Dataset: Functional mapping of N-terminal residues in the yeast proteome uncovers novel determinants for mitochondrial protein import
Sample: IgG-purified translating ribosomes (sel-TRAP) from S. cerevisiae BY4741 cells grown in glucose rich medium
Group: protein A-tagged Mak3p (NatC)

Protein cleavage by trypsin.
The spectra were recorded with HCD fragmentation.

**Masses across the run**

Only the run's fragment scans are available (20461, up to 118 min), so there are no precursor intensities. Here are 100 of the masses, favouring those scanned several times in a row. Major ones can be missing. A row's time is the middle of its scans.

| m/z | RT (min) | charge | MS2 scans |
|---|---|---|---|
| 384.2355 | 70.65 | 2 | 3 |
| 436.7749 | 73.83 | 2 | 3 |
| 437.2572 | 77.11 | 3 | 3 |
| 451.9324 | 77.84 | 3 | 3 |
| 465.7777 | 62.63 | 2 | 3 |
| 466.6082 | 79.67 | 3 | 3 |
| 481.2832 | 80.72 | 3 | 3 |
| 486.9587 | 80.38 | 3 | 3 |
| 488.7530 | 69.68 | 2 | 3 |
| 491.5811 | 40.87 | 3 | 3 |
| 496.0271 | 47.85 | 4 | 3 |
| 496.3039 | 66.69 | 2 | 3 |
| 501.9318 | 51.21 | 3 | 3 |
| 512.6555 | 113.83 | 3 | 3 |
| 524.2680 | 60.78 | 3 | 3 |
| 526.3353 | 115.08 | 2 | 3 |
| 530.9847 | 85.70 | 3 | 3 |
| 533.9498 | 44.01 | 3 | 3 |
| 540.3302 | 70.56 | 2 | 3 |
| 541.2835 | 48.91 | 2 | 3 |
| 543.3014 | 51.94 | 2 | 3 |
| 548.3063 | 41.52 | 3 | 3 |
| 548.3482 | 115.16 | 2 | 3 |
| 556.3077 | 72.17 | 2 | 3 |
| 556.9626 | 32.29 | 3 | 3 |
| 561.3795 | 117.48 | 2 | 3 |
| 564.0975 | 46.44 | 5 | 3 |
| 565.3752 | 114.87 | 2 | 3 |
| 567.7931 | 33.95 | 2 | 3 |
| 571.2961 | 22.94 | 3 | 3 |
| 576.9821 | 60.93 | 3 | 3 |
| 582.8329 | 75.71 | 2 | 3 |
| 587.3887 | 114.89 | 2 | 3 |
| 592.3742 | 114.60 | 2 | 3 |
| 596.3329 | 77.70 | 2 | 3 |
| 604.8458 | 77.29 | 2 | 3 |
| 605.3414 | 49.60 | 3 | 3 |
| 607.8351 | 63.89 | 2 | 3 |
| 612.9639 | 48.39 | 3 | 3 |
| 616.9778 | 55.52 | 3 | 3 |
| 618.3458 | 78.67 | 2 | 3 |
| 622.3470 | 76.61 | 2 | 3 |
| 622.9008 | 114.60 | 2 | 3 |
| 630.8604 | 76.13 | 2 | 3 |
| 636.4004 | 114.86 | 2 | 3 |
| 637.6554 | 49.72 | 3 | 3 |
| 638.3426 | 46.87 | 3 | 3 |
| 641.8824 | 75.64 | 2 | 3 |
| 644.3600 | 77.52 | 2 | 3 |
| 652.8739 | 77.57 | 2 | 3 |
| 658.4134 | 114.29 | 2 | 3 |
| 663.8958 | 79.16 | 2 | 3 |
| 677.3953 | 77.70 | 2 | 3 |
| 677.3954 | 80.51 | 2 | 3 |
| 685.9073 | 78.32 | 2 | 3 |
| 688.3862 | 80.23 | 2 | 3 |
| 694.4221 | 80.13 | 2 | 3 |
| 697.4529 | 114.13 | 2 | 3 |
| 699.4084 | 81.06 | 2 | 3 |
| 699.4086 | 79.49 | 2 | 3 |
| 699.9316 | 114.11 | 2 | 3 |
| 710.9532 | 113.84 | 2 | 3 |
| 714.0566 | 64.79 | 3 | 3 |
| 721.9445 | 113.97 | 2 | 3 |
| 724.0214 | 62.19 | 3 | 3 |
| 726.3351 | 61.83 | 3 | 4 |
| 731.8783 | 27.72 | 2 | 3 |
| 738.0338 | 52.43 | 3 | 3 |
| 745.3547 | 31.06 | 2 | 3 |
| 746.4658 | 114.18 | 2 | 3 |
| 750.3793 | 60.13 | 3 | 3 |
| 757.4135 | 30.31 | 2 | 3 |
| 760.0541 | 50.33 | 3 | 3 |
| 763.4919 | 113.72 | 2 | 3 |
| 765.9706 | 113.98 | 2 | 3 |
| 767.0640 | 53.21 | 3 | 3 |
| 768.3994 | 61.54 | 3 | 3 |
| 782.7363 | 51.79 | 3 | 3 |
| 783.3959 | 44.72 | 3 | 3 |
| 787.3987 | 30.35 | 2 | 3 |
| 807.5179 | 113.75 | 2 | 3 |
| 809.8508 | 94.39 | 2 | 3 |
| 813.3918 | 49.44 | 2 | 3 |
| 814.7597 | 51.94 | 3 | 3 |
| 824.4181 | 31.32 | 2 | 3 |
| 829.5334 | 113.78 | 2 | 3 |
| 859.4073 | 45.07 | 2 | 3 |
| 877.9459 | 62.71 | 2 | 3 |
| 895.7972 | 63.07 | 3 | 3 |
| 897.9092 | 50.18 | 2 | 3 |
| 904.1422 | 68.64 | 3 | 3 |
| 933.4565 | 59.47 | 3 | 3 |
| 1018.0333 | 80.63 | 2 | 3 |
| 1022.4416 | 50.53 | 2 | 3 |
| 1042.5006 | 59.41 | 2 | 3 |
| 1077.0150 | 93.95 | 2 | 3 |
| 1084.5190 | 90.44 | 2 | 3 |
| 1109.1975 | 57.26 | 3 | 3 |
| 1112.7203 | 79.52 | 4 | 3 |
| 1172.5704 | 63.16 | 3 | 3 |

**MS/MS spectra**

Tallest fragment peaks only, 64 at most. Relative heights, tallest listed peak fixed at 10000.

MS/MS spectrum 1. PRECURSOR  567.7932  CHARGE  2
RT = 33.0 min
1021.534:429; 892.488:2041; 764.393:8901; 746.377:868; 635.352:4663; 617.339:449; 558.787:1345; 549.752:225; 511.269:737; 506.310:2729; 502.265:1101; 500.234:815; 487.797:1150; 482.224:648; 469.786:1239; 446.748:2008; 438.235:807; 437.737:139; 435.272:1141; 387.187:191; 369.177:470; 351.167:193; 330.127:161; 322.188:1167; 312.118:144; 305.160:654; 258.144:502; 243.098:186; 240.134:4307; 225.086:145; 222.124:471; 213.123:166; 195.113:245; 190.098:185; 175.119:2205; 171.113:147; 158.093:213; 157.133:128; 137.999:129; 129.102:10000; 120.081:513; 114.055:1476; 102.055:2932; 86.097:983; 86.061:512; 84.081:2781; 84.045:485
Ion assignments: {"y6+": 764.39, "y5+": 635.35, "int(EK-H2O)": 240.13, "imm E": 102.06, "imm K-NH3": 84.08, "y4+": 506.31, "y1+": 175.12, "y7+": 892.49, "y7++": 446.75, "b1+": 114.06, "p-H2O++": 558.79, "y2+": 322.19, "y3+": 435.27, "y8-H2O++": 502.27, "imm L/I": 86.10, "y6-H2O+": 746.38, "b4+": 500.23, "y7-NH3++": 438.24, "y8++": 511.27, "y2-NH3+": 305.16, "b4-H2O+": 482.22, "imm F": 120.08, "a1+": 86.06, "int(EK)": 258.14, "imm E-H2O": 84.05, "int(EKE-H2O)": 369.18, "y5-H2O+": 617.34, "y8+": 1021.53, "y1-NH3+": 158.09, "int(EKE)": 387.19, "b2+": 243.10, "int(EEA)": 330.13, "b2-H2O+": 225.09, "int(EEA-H2O)": 312.12}
Best match: (ac)-AEKEEAIFR
Reliability: secure
Lower-ranked matches: none
Source protein: V-type proton ATPase subunit a, vacuolar isoform (VPH1, P32563)

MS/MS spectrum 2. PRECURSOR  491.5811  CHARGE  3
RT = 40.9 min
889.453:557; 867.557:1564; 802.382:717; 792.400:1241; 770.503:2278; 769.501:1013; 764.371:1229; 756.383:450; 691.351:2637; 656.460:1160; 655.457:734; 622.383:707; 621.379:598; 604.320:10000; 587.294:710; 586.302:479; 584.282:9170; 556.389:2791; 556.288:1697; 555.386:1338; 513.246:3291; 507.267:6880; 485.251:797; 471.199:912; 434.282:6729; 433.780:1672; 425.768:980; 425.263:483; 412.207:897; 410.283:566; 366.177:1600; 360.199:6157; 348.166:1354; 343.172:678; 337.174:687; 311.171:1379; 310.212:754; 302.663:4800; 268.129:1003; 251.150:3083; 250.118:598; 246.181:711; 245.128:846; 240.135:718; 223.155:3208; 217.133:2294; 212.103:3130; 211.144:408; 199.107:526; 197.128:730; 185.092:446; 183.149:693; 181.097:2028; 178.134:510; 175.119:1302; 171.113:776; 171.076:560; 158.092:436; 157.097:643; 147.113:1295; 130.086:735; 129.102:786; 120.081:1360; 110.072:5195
Ion assignments: {"y4+": 604.32, "y4++": 302.66, "y5+": 691.35, "y1+": 147.11, "b7-H2O+": 764.37, "y1-H2O+": 129.10, "y1-NH3+": 130.09, "y4-NH3+": 587.29, "y5-H2O++": 337.17, "y4-H2O+": 586.30}
Best match: SIVM(ox)TYASDWRK
Reliability: outside chance
Lower-ranked matches: none
Source protein: Isoleucine--tRNA ligase, cytoplasmic (ILS1, P09436), if the peptide is right

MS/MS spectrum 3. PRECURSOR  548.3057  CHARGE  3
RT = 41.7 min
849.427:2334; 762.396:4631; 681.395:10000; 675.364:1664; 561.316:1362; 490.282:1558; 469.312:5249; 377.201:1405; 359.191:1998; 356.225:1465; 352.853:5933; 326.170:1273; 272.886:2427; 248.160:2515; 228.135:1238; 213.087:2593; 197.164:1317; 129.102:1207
Ion assignments: {"b6+": 681.40, "b4+": 469.31, "y7+": 762.40, "int(PD)": 213.09, "y2+": 248.16, "y8+": 849.43, "y3-H2O+": 359.19, "y6+": 675.36, "y4+": 490.28, "b3+": 356.23, "y3+": 377.20, "y5+": 561.32, "int(LPD)": 326.17, "int(NI)": 228.14, "y1-H2O+": 129.10}
Best match: KNILPDLSSNALETK
Reliability: secure
Lower-ranked matches: none
Source protein: Nuclear segregation protein BFR1 (BFR1, P38934)

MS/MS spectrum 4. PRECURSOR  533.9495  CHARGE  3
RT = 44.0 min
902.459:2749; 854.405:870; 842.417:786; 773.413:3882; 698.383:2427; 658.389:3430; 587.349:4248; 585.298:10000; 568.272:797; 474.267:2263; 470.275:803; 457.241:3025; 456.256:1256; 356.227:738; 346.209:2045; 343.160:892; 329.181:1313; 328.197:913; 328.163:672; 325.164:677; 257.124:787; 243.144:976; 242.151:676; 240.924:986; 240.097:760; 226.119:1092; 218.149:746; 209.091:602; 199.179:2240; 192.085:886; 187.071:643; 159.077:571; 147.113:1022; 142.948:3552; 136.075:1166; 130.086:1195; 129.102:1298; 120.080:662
Ion assignments: {"b5+": 585.30, "y5+": 587.35, "y7+": 773.41, "y6+": 658.39, "y4-NH3+": 457.24, "y8+": 902.46, "b6+": 698.38, "y4+": 474.27, "y3+": 346.21, "y3-NH3+": 329.18, "y1-H2O+": 129.10, "y4-H2O+": 456.26, "y1-NH3+": 130.09, "b2-NH3+": 226.12, "y1+": 147.11, "b2+": 243.14, "y3-H2O+": 328.20, "int(LND)": 343.16, "b4+": 470.28, "b5-NH3+": 568.27, "int(QQ)": 257.12, "y2+": 218.15, "b3+": 356.23, "int(LQ)": 242.15, "int(QQA)": 328.16, "int(DA)": 187.07, "int(DA-CO)": 159.08}
Best match: NKLNDLEDALQQAK
Reliability: secure
Lower-ranked matches: none
Source protein: Keratin, type II cytoskeletal 1 (KRT1, P04264, Homo sapiens) (or a close relative), a common contaminant

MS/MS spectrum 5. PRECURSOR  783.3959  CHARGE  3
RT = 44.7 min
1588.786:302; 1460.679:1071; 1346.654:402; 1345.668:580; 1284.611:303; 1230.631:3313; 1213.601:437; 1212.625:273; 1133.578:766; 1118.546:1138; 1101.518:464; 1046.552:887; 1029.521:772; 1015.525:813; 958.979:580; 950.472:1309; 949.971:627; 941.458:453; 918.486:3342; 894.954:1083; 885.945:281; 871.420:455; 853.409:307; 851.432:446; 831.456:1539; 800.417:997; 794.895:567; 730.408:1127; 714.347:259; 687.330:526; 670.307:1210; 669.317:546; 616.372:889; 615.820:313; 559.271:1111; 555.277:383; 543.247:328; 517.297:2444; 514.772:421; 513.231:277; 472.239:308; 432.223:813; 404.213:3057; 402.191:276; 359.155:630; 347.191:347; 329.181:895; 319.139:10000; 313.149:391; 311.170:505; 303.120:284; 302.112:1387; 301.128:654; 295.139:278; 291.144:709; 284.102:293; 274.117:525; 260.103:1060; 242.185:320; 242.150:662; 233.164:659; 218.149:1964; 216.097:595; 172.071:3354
Ion assignments: {"b3+": 319.14, "b2+": 172.07, "y9+": 918.49, "y12+": 1230.63, "y4+": 404.21, "y5+": 517.30, "y2+": 218.15, "y8+": 831.46, "b3-NH3+": 302.11, "y18-NH3++": 950.47, "b10+": 1118.55, "y7+": 730.41, "y17++": 894.95, "y14+": 1460.68, "y3-H2O+": 329.18, "y6+": 616.37, "y10+": 1046.55, "b4+": 432.22, "y19++": 1015.53, "y10-NH3+": 1029.52, "y11+": 1133.58, "a3+": 291.14, "int(IQ)": 242.15, "b3-H2O+": 301.13, "int(KDD)": 359.16, "y18-H2O++": 949.97, "int(QS)": 216.10, "y18++": 958.98, "y13+": 1345.67, "y15++": 794.90, "y16++": 851.43, "y12-NH3+": 1213.60, "y10-H2O++": 514.77, "int(PSQ)": 313.15, "y3+": 347.19, "int(LK)": 242.19, "y12++": 615.82, "int(LKDD)": 472.24, "b12-H2O+": 1284.61, "y15+": 1588.79, "y17-H2O++": 885.95, "int(PSQ-H2O)": 295.14, "y12-H2O+": 1212.63}
Best match: NGFIQSLKDDPSQSTNVLGEAK
Reliability: secure
Lower-ranked matches: none
Source protein: Immunoglobulin G-binding protein A (spa, P38507, Staphylococcus aureus), a common contaminant

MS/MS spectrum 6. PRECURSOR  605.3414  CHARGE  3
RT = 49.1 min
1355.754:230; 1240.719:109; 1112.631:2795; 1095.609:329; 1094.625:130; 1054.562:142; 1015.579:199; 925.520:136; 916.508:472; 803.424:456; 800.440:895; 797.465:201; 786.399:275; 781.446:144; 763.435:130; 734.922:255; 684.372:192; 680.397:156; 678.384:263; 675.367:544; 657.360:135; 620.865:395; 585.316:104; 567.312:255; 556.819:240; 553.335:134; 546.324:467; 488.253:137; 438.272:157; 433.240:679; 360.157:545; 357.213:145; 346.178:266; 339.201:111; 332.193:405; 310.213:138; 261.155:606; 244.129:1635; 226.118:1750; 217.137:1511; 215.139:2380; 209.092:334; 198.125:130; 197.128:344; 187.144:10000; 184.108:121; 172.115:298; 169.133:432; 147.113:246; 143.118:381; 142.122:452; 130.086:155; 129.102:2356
Ion assignments: {"a2+": 187.14, "y10+": 1112.63, "b2+": 215.14, "y1-H2O+": 129.10, "y2-NH3+": 244.13, "y14++": 800.44, "y4+": 433.24, "y2+": 261.16, "int(MID)": 360.16, "y6+": 675.37, "y8+": 916.51, "y5+": 546.32, "y7+": 803.42, "y3+": 332.19, "y11++": 620.87, "b2-H2O+": 197.13, "y10-NH3+": 1095.61, "y7-NH3+": 786.40, "b3+": 346.18, "y12++": 678.38, "int(PVLQE)": 567.31, "y13++": 734.92, "y1+": 147.11, "y10++": 556.82, "y12+": 1355.75, "y9+": 1015.58, "b6-H2O+": 684.37, "int(PVLQ)": 438.27, "int(PVLQEL)": 680.40, "y1-NH3+": 130.09, "int(IDK)": 357.21, "int(PVL)": 310.21, "int(MIDK)": 488.25, "y6-H2O+": 657.36, "y10-H2O+": 1094.63, "y11+": 1240.72}
Best match: TIMIDKPVLQELTANK
Reliability: secure
Lower-ranked matches: none
Source protein: N-alpha-acetyltransferase 38, NatC auxiliary subunit (MAK31, P23059)

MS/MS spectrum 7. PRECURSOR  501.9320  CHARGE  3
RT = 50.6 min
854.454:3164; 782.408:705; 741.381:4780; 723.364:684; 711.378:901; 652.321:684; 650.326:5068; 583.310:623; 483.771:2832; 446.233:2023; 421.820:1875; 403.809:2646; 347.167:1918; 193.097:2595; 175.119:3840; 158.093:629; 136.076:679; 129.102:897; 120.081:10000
Ion assignments: {"imm F": 120.08, "y6+": 650.33, "b7+": 741.38, "y1+": 175.12, "b8+": 854.45, "y4+": 446.23, "y3+": 347.17, "b6-H2O+": 652.32, "b7-H2O+": 723.36, "y1-NH3+": 158.09, "b5+": 583.31}
Best match: KPEDLSALFGVGDR
Reliability: probable
Lower-ranked matches: none
Source protein: rRNA biogenesis protein RRP5 (RRP5, Q05022)

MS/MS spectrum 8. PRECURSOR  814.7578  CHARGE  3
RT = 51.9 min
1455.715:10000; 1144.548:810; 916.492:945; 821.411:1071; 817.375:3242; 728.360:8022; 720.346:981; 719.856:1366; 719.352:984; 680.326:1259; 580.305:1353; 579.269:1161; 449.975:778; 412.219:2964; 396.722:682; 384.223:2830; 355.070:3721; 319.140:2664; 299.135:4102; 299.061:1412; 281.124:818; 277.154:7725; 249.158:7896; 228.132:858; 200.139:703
Ion assignments: {"y13+": 1455.72, "y13++": 728.36, "a2+": 249.16, "b2+": 277.15, "int(PSN)": 299.14, "y7+": 817.38, "int(LPSN)": 412.22, "y13-NH3++": 719.86, "y6+": 680.33, "y5+": 579.27, "y15++": 821.41, "y13-H2O++": 719.35, "int(NI)": 228.13, "int(PSN-H2O)": 281.12, "int(NI-CO)": 200.14}
Best match: YLLPSNISVPTINNVHTSESTR
Reliability: probable
Lower-ranked matches: none
Source protein: Transposon Ty1-ER1 Gag-Pol polyprotein (TY1B-ER1, Q03612) (or a close relative)

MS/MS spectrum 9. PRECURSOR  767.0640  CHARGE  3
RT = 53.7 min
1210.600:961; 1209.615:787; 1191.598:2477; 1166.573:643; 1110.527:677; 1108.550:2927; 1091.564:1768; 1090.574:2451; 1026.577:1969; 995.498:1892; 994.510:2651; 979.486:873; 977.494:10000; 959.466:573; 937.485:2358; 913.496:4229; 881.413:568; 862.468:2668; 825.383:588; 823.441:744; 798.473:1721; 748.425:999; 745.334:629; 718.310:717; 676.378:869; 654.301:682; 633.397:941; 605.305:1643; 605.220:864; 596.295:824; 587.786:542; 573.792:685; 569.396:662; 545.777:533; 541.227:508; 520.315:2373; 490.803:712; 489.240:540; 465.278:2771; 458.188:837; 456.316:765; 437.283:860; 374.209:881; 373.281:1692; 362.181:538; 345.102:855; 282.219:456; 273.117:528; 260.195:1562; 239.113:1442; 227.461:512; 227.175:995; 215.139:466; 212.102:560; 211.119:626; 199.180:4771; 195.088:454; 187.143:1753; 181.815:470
Ion assignments: {"y8+": 977.49, "a2+": 199.18, "y8-CH4SO+": 913.50, "b10+": 1108.55, "b4+": 465.28, "y7+": 862.47, "b9+": 994.51, "b11-H2O+": 1191.60, "y9+": 1090.57, "y4+": 520.32, "b8+": 937.49, "y9-CH4SO+": 1026.58, "y3++": 187.14, "y7-CH4SO+": 798.47, "y3+": 373.28, "b11++": 605.31, "y2+": 260.20, "int(TH)": 239.11, "y6+": 748.43, "b2+": 227.18, "y5+": 633.40, "int(IM(ox)L)": 374.21, "b6+": 676.38, "a4+": 437.28, "int(DND)": 345.10, "int(LDND)": 458.19, "b11-H2O++": 596.30, "b11+": 1209.62, "y4-CH4SO+": 456.32, "b7+": 823.44, "int(TH-CO)": 211.12, "b15-NH3++": 825.38, "int(PN)": 212.10, "b9-NH3++": 489.24, "b10-H2O++": 545.78, "int(GNT)": 273.12, "int(IT)": 215.14}
Best match: IITHPNFNGNTLDNDIM(ox)LIK
Reliability: secure
Lower-ranked matches: none
Source protein: Trypsin (P00761, Sus scrofa), a common contaminant

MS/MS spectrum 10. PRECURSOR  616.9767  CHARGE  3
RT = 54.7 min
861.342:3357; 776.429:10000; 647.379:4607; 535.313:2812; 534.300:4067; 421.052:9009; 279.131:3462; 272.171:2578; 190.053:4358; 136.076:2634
Ion assignments: {"y6+": 776.43, "y5+": 647.38, "b1+": 190.05, "y4+": 534.30, "b7+": 861.34, "imm Y": 136.08, "y2+": 272.17}
Best match: (ac)-M(ox)ENDKGQLVELYVPR
Reliability: probable
Lower-ranked matches: none
Source protein: Small ribosomal subunit protein eS21A (RPS21A, P0C0V8) (or a close relative)

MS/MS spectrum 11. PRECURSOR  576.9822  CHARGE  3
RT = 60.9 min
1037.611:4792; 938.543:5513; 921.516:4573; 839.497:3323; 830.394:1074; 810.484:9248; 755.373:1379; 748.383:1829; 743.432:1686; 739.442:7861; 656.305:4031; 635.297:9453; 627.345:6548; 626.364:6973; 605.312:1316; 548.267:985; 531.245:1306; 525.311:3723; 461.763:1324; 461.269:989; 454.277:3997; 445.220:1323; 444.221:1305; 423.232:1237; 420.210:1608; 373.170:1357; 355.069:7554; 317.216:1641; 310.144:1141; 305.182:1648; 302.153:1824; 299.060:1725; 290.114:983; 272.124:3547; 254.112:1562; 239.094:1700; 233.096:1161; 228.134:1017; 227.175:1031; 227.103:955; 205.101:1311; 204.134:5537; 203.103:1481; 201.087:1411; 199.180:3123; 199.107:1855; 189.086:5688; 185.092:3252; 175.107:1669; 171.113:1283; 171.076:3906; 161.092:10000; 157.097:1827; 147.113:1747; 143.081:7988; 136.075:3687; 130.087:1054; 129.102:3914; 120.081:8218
Ion assignments: {"a2+": 161.09, "y8+": 810.48, "y7+": 739.44, "y6+": 626.36, "b2+": 189.09, "y2+": 204.13, "y9+": 938.54, "y10+": 1037.61, "y9-NH3+": 921.52, "y4+": 454.28, "y1-H2O+": 129.10, "b2-H2O+": 171.08, "y5+": 525.31, "b3-H2O+": 272.12, "int(TT-H2O)": 185.09, "int(MGL)": 302.15, "y1+": 147.11, "int(TT-CO)": 175.11, "y3+": 317.22, "int(TT)": 203.10, "b4-H2O+": 373.17, "int(TM-CO)": 205.10, "int(GL)": 171.11, "int(LTAH)": 423.23, "int(TM)": 233.10, "y1-NH3+": 130.09, "int(VQ)": 228.13}
Best match: STTTMGLVQALTAHLGK
Reliability: secure
Lower-ranked matches: none
Source protein: C-1-tetrahydrofolate synthase, cytoplasmic (ADE3, P07245)

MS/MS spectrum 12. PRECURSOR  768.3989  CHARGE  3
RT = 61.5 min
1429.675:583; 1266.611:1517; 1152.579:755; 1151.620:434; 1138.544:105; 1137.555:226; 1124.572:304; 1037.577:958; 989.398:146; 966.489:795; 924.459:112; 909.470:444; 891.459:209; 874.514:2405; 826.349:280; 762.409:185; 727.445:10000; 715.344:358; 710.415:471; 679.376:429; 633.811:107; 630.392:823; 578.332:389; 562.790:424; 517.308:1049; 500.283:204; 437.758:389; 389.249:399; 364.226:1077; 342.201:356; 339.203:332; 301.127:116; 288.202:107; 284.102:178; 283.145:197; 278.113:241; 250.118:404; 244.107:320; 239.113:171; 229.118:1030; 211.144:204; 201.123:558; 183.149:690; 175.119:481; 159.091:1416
Ion assignments: {"y6+": 727.45, "y7+": 874.51, "b11+": 1266.61, "imm W": 159.09, "y6++": 364.23, "y4+": 517.31, "b2+": 229.12, "y8+": 1037.58, "y5+": 630.39, "b9+": 966.49, "b10+": 1152.58, "int(PI-CO)": 183.15, "b12+": 1429.68, "a2+": 201.12, "y1+": 175.12, "y6-NH3+": 710.42, "b8+": 909.47, "y9+": 1151.62, "b6+": 679.38, "int(NY-CO)": 250.12, "y3+": 389.25, "y7++": 437.76, "b5+": 578.33, "b12++": 715.34, "b3+": 342.20, "int(PIQ)": 339.20, "int(GW)": 244.11, "a10+": 1124.57, "int(NY)": 278.11, "b8-H2O+": 891.46, "int(PI)": 211.14, "y4-NH3+": 500.28, "int(HT)": 239.11, "int(WN)": 301.13, "b11++": 633.81, "y2+": 288.20}
Best match: VELVHTTEGWNYFPIQTLR
Reliability: secure
Lower-ranked matches: none
Source protein: N-alpha-acetyltransferase 35, NatC auxiliary subunit (MAK10, Q02197)

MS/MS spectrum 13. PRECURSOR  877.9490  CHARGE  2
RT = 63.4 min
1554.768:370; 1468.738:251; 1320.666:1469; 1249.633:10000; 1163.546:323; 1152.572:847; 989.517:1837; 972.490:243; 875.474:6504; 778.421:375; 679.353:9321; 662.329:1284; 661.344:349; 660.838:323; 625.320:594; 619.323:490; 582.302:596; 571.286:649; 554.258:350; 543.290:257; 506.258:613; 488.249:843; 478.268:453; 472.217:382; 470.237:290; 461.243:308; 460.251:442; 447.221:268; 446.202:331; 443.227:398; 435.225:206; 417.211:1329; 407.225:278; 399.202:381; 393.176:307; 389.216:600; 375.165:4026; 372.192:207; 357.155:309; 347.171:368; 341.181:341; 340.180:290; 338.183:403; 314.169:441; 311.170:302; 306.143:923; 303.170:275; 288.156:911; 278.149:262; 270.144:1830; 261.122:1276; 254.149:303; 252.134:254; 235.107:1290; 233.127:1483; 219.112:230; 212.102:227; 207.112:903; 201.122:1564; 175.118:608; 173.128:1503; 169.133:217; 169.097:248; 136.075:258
Ion assignments: {"y10+": 1249.63, "y5+": 679.35, "y7+": 875.47, "int(PYN)": 375.17, "y8+": 989.52, "b3-H2O+": 270.14, "b2+": 201.12, "a2+": 173.13, "int(PY-CO)": 233.13, "y11+": 1320.67, "b4-H2O+": 417.21, "int(SF)": 235.11, "y5-NH3+": 662.33, "int(PY)": 261.12, "int(SFA)": 306.14, "b3+": 288.16, "int(SF-CO)": 207.11, "y9+": 1152.57, "b5-H2O+": 488.25, "int(PYNPV)": 571.29, "b5+": 506.26, "y1+": 175.12, "y4+": 582.30, "y10++": 625.32, "a5+": 478.27, "y2+": 338.18, "int(PYNP)": 472.22, "y6+": 778.42, "y13+": 1554.77, "y11++ M+1": 661.34, "int(APYN)": 446.20, "y11++": 660.84, "int(NPV)": 311.17, "a4+": 407.23, "imm Y": 136.08, "int(AP)": 169.10, "y8-NH3+": 972.49, "int(FA)": 219.11, "int(NP)": 212.10, "b4+": 435.23}
Best match: SLSFAPYNPVPPFYR
Reliability: secure
Lower-ranked matches: none
Source protein: Clustered mitochondria protein 1 (CLU1, Q03690)

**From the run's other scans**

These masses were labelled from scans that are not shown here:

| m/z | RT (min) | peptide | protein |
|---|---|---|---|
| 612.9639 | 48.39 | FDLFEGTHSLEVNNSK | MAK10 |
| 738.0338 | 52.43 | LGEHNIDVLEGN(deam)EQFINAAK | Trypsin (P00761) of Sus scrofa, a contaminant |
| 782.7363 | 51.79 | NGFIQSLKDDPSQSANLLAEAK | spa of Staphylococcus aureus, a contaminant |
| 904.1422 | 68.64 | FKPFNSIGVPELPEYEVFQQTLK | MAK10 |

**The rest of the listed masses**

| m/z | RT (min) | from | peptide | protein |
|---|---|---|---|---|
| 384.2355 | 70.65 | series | probably an ethoxylated polymer, in a series with steps of C2H4O | - |
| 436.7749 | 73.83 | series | probably an ethoxylated polymer, in a series with steps of C2H4O | - |
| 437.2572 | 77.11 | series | probably an ethoxylated polymer, in a series with steps of C2H4O | - |
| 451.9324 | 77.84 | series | probably an ethoxylated polymer, in a series with steps of C2H4O | - |
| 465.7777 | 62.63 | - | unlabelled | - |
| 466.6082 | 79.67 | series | probably an ethoxylated polymer, in a series with steps of C2H4O | - |
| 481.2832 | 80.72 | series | probably an ethoxylated polymer, in a series with steps of C2H4O | - |
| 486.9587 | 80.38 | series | probably an ethoxylated polymer, in a series with steps of C2H4O | - |
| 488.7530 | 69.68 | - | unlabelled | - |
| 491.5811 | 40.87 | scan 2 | SIVM(ox)TYASDWRK (only a guess) | ILS1, if the peptide is right |
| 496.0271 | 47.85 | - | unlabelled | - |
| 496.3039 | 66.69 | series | probably an ethoxylated polymer, in a series with steps of C2H4O | - |
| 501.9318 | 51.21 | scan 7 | KPEDLSALFGVGDR | RRP5 |
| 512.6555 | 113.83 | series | probably an ethoxylated polymer, in a series with steps of C2H4O | - |
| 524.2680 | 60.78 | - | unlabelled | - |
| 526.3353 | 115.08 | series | probably an ethoxylated polymer, in a series with steps of C2H4O | - |
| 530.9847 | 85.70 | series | probably an ethoxylated polymer, in a series with steps of C2H4O | - |
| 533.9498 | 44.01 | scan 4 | NKLNDLEDALQQAK | KRT1 of Homo sapiens (or a close relative), a contaminant |
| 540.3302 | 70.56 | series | probably an ethoxylated polymer, in a series with steps of C2H4O | - |
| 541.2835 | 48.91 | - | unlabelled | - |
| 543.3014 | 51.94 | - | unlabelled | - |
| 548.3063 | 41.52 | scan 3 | KNILPDLSSNALETK | BFR1 |
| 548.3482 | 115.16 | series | probably an ethoxylated polymer, in a series with steps of C2H4O | - |
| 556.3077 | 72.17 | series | probably an ethoxylated polymer, in a series with steps of C2H4O | - |
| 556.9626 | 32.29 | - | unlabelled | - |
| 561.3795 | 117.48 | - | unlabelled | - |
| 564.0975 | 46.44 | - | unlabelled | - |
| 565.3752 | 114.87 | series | probably an ethoxylated polymer, in a series with steps of C2H4O | - |
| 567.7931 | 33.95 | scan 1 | (ac)-AEKEEAIFR | VPH1 |
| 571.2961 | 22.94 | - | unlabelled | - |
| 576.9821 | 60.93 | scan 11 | STTTMGLVQALTAHLGK | ADE3 |
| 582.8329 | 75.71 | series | probably an ethoxylated polymer, in a series with steps of C2H4O | - |
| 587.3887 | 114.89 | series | probably an ethoxylated polymer, in a series with steps of C2H4O | - |
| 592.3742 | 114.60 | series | probably an ethoxylated polymer, in a series with steps of C2H4O | - |
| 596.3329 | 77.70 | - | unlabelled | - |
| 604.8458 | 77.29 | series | probably an ethoxylated polymer, in a series with steps of C2H4O | - |
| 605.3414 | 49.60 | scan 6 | TIMIDKPVLQELTANK | MAK31 |
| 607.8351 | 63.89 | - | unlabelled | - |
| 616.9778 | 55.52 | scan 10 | (ac)-M(ox)ENDKGQLVELYVPR | RPS21A (or a close relative) |
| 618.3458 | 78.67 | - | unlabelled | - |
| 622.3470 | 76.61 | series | probably an ethoxylated polymer, in a series with steps of C2H4O | - |
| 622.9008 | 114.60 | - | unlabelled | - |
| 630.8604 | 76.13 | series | probably an ethoxylated polymer, in a series with steps of C2H4O | - |
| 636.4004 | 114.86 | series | probably an ethoxylated polymer, in a series with steps of C2H4O | - |
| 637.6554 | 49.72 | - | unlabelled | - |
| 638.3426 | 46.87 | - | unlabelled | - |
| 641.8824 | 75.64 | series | probably an ethoxylated polymer, in a series with steps of C2H4O | - |
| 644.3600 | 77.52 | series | probably an ethoxylated polymer, in a series with steps of C2H4O | - |
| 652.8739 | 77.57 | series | probably an ethoxylated polymer, in a series with steps of C2H4O | - |
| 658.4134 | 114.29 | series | probably an ethoxylated polymer, in a series with steps of C2H4O | - |
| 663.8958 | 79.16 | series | probably an ethoxylated polymer, in a series with steps of C2H4O | - |
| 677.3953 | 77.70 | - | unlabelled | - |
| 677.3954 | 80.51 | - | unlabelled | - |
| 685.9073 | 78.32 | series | probably an ethoxylated polymer, in a series with steps of C2H4O | - |
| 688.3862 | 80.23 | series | probably an ethoxylated polymer, in a series with steps of C2H4O | - |
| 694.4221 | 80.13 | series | probably an ethoxylated polymer, in a series with steps of C2H4O | - |
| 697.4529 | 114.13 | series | probably an ethoxylated polymer, in a series with steps of C2H4O | - |
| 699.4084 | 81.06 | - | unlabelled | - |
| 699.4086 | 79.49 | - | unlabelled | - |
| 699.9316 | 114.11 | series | probably an ethoxylated polymer, in a series with steps of C2H4O | - |
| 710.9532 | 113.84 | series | probably an ethoxylated polymer, in a series with steps of C2H4O | - |
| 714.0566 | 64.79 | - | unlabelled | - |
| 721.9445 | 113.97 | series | probably an ethoxylated polymer, in a series with steps of C2H4O | - |
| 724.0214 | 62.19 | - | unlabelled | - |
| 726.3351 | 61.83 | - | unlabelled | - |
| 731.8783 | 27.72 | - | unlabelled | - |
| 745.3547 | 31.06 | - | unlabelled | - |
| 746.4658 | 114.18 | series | probably an ethoxylated polymer, in a series with steps of C2H4O | - |
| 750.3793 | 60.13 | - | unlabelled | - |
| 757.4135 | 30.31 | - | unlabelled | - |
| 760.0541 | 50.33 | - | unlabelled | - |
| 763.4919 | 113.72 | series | probably an ethoxylated polymer, in a series with steps of C2H4O | - |
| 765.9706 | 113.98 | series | probably an ethoxylated polymer, in a series with steps of C2H4O | - |
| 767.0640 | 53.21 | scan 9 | IITHPNFNGNTLDNDIM(ox)LIK | Trypsin (P00761) of Sus scrofa, a contaminant |
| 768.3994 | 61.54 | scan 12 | VELVHTTEGWNYFPIQTLR | MAK10 |
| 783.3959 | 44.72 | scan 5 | NGFIQSLKDDPSQSTNVLGEAK | spa of Staphylococcus aureus, a contaminant |
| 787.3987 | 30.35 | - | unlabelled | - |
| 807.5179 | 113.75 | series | probably an ethoxylated polymer, in a series with steps of C2H4O | - |
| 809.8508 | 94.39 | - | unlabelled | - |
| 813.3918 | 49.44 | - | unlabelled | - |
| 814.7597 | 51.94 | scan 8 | YLLPSNISVPTINNVHTSESTR | TY1B-ER1 (or a close relative) |
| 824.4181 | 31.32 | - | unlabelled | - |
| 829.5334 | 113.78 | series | probably an ethoxylated polymer, in a series with steps of C2H4O | - |
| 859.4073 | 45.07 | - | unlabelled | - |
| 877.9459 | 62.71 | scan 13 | SLSFAPYNPVPPFYR | CLU1 |
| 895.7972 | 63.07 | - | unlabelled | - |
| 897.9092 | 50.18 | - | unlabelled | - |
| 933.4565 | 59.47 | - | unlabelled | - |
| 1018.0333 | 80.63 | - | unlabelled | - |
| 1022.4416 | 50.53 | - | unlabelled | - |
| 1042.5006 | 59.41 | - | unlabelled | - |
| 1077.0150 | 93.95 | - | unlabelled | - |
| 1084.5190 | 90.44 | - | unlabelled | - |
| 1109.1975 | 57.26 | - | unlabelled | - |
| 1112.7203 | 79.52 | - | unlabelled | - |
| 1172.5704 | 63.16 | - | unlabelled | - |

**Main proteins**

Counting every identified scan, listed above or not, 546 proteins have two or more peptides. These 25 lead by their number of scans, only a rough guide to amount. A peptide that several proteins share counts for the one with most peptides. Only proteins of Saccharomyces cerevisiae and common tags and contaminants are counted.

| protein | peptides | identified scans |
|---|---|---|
| N-alpha-acetyltransferase 35, NatC auxiliary subunit (MAK10, Q02197) | 29 | 65 |
| Large ribosomal subunit protein uL3 (RPL3, P14126) | 12 | 61 |
| Large ribosomal subunit protein uL4A (RPL4A, P10664) | 23 | 49 |
| Small ribosomal subunit protein RACK1 (ASC1, P38011) | 21 | 49 |
| Protein SCP160 (SCP160, P06105) | 31 | 47 |
| Clustered mitochondria protein 1 (CLU1, Q03690) | 38 | 45 |
| Polyadenylate-binding protein, cytoplasmic and nuclear (PAB1, P04147) | 23 | 45 |
| Nuclear segregation protein BFR1 (BFR1, P38934) | 21 | 44 |
| N-alpha-acetyltransferase 30 (MAK3, Q03503) | 11 | 41 |
| rRNA biogenesis protein RRP5 (RRP5, Q05022) | 32 | 39 |
| Ribosome-associated molecular chaperone SSB2 (SSB2, P40150) | 20 | 37 |
| Trypsin (P00761, Sus scrofa), a common contaminant | 14 | 37 |
| Large ribosomal subunit protein eL8B (RPL8B, P29453) | 11 | 32 |
| Small ribosomal subunit protein eS1A (RPS1A, P33442) | 11 | 31 |
| 5'-3' exoribonuclease 1 (XRN1, P22147) | 22 | 30 |
| Small ribosomal subunit protein uS15 (RPS13, P05756) | 9 | 29 |
| Transposon Ty1-ER1 Gag-Pol polyprotein (TY1B-ER1, Q03612) (or a close relative) | 20 | 28 |
| Heat shock protein SSA2 (SSA2, P10592) | 20 | 28 |
| Elongation factor 3A (YEF3, P16521) | 17 | 28 |
| Elongation factor 1-alpha (TEF1, P02994) | 10 | 28 |
| Keratin, type I cytoskeletal 9 (KRT9, P35527, Homo sapiens), a common contaminant | 18 | 27 |
| Immunoglobulin G-binding protein A (spa, P38507, Staphylococcus aureus), a common contaminant | 13 | 27 |
| Keratin, type II cytoskeletal 1 (KRT1, P04264, Homo sapiens), a common contaminant | 13 | 27 |
| C-1-tetrahydrofolate synthase, cytoplasmic (ADE3, P07245) | 20 | 26 |
| [NU+] prion formation protein 1 (NEW1, Q08972) | 23 | 25 |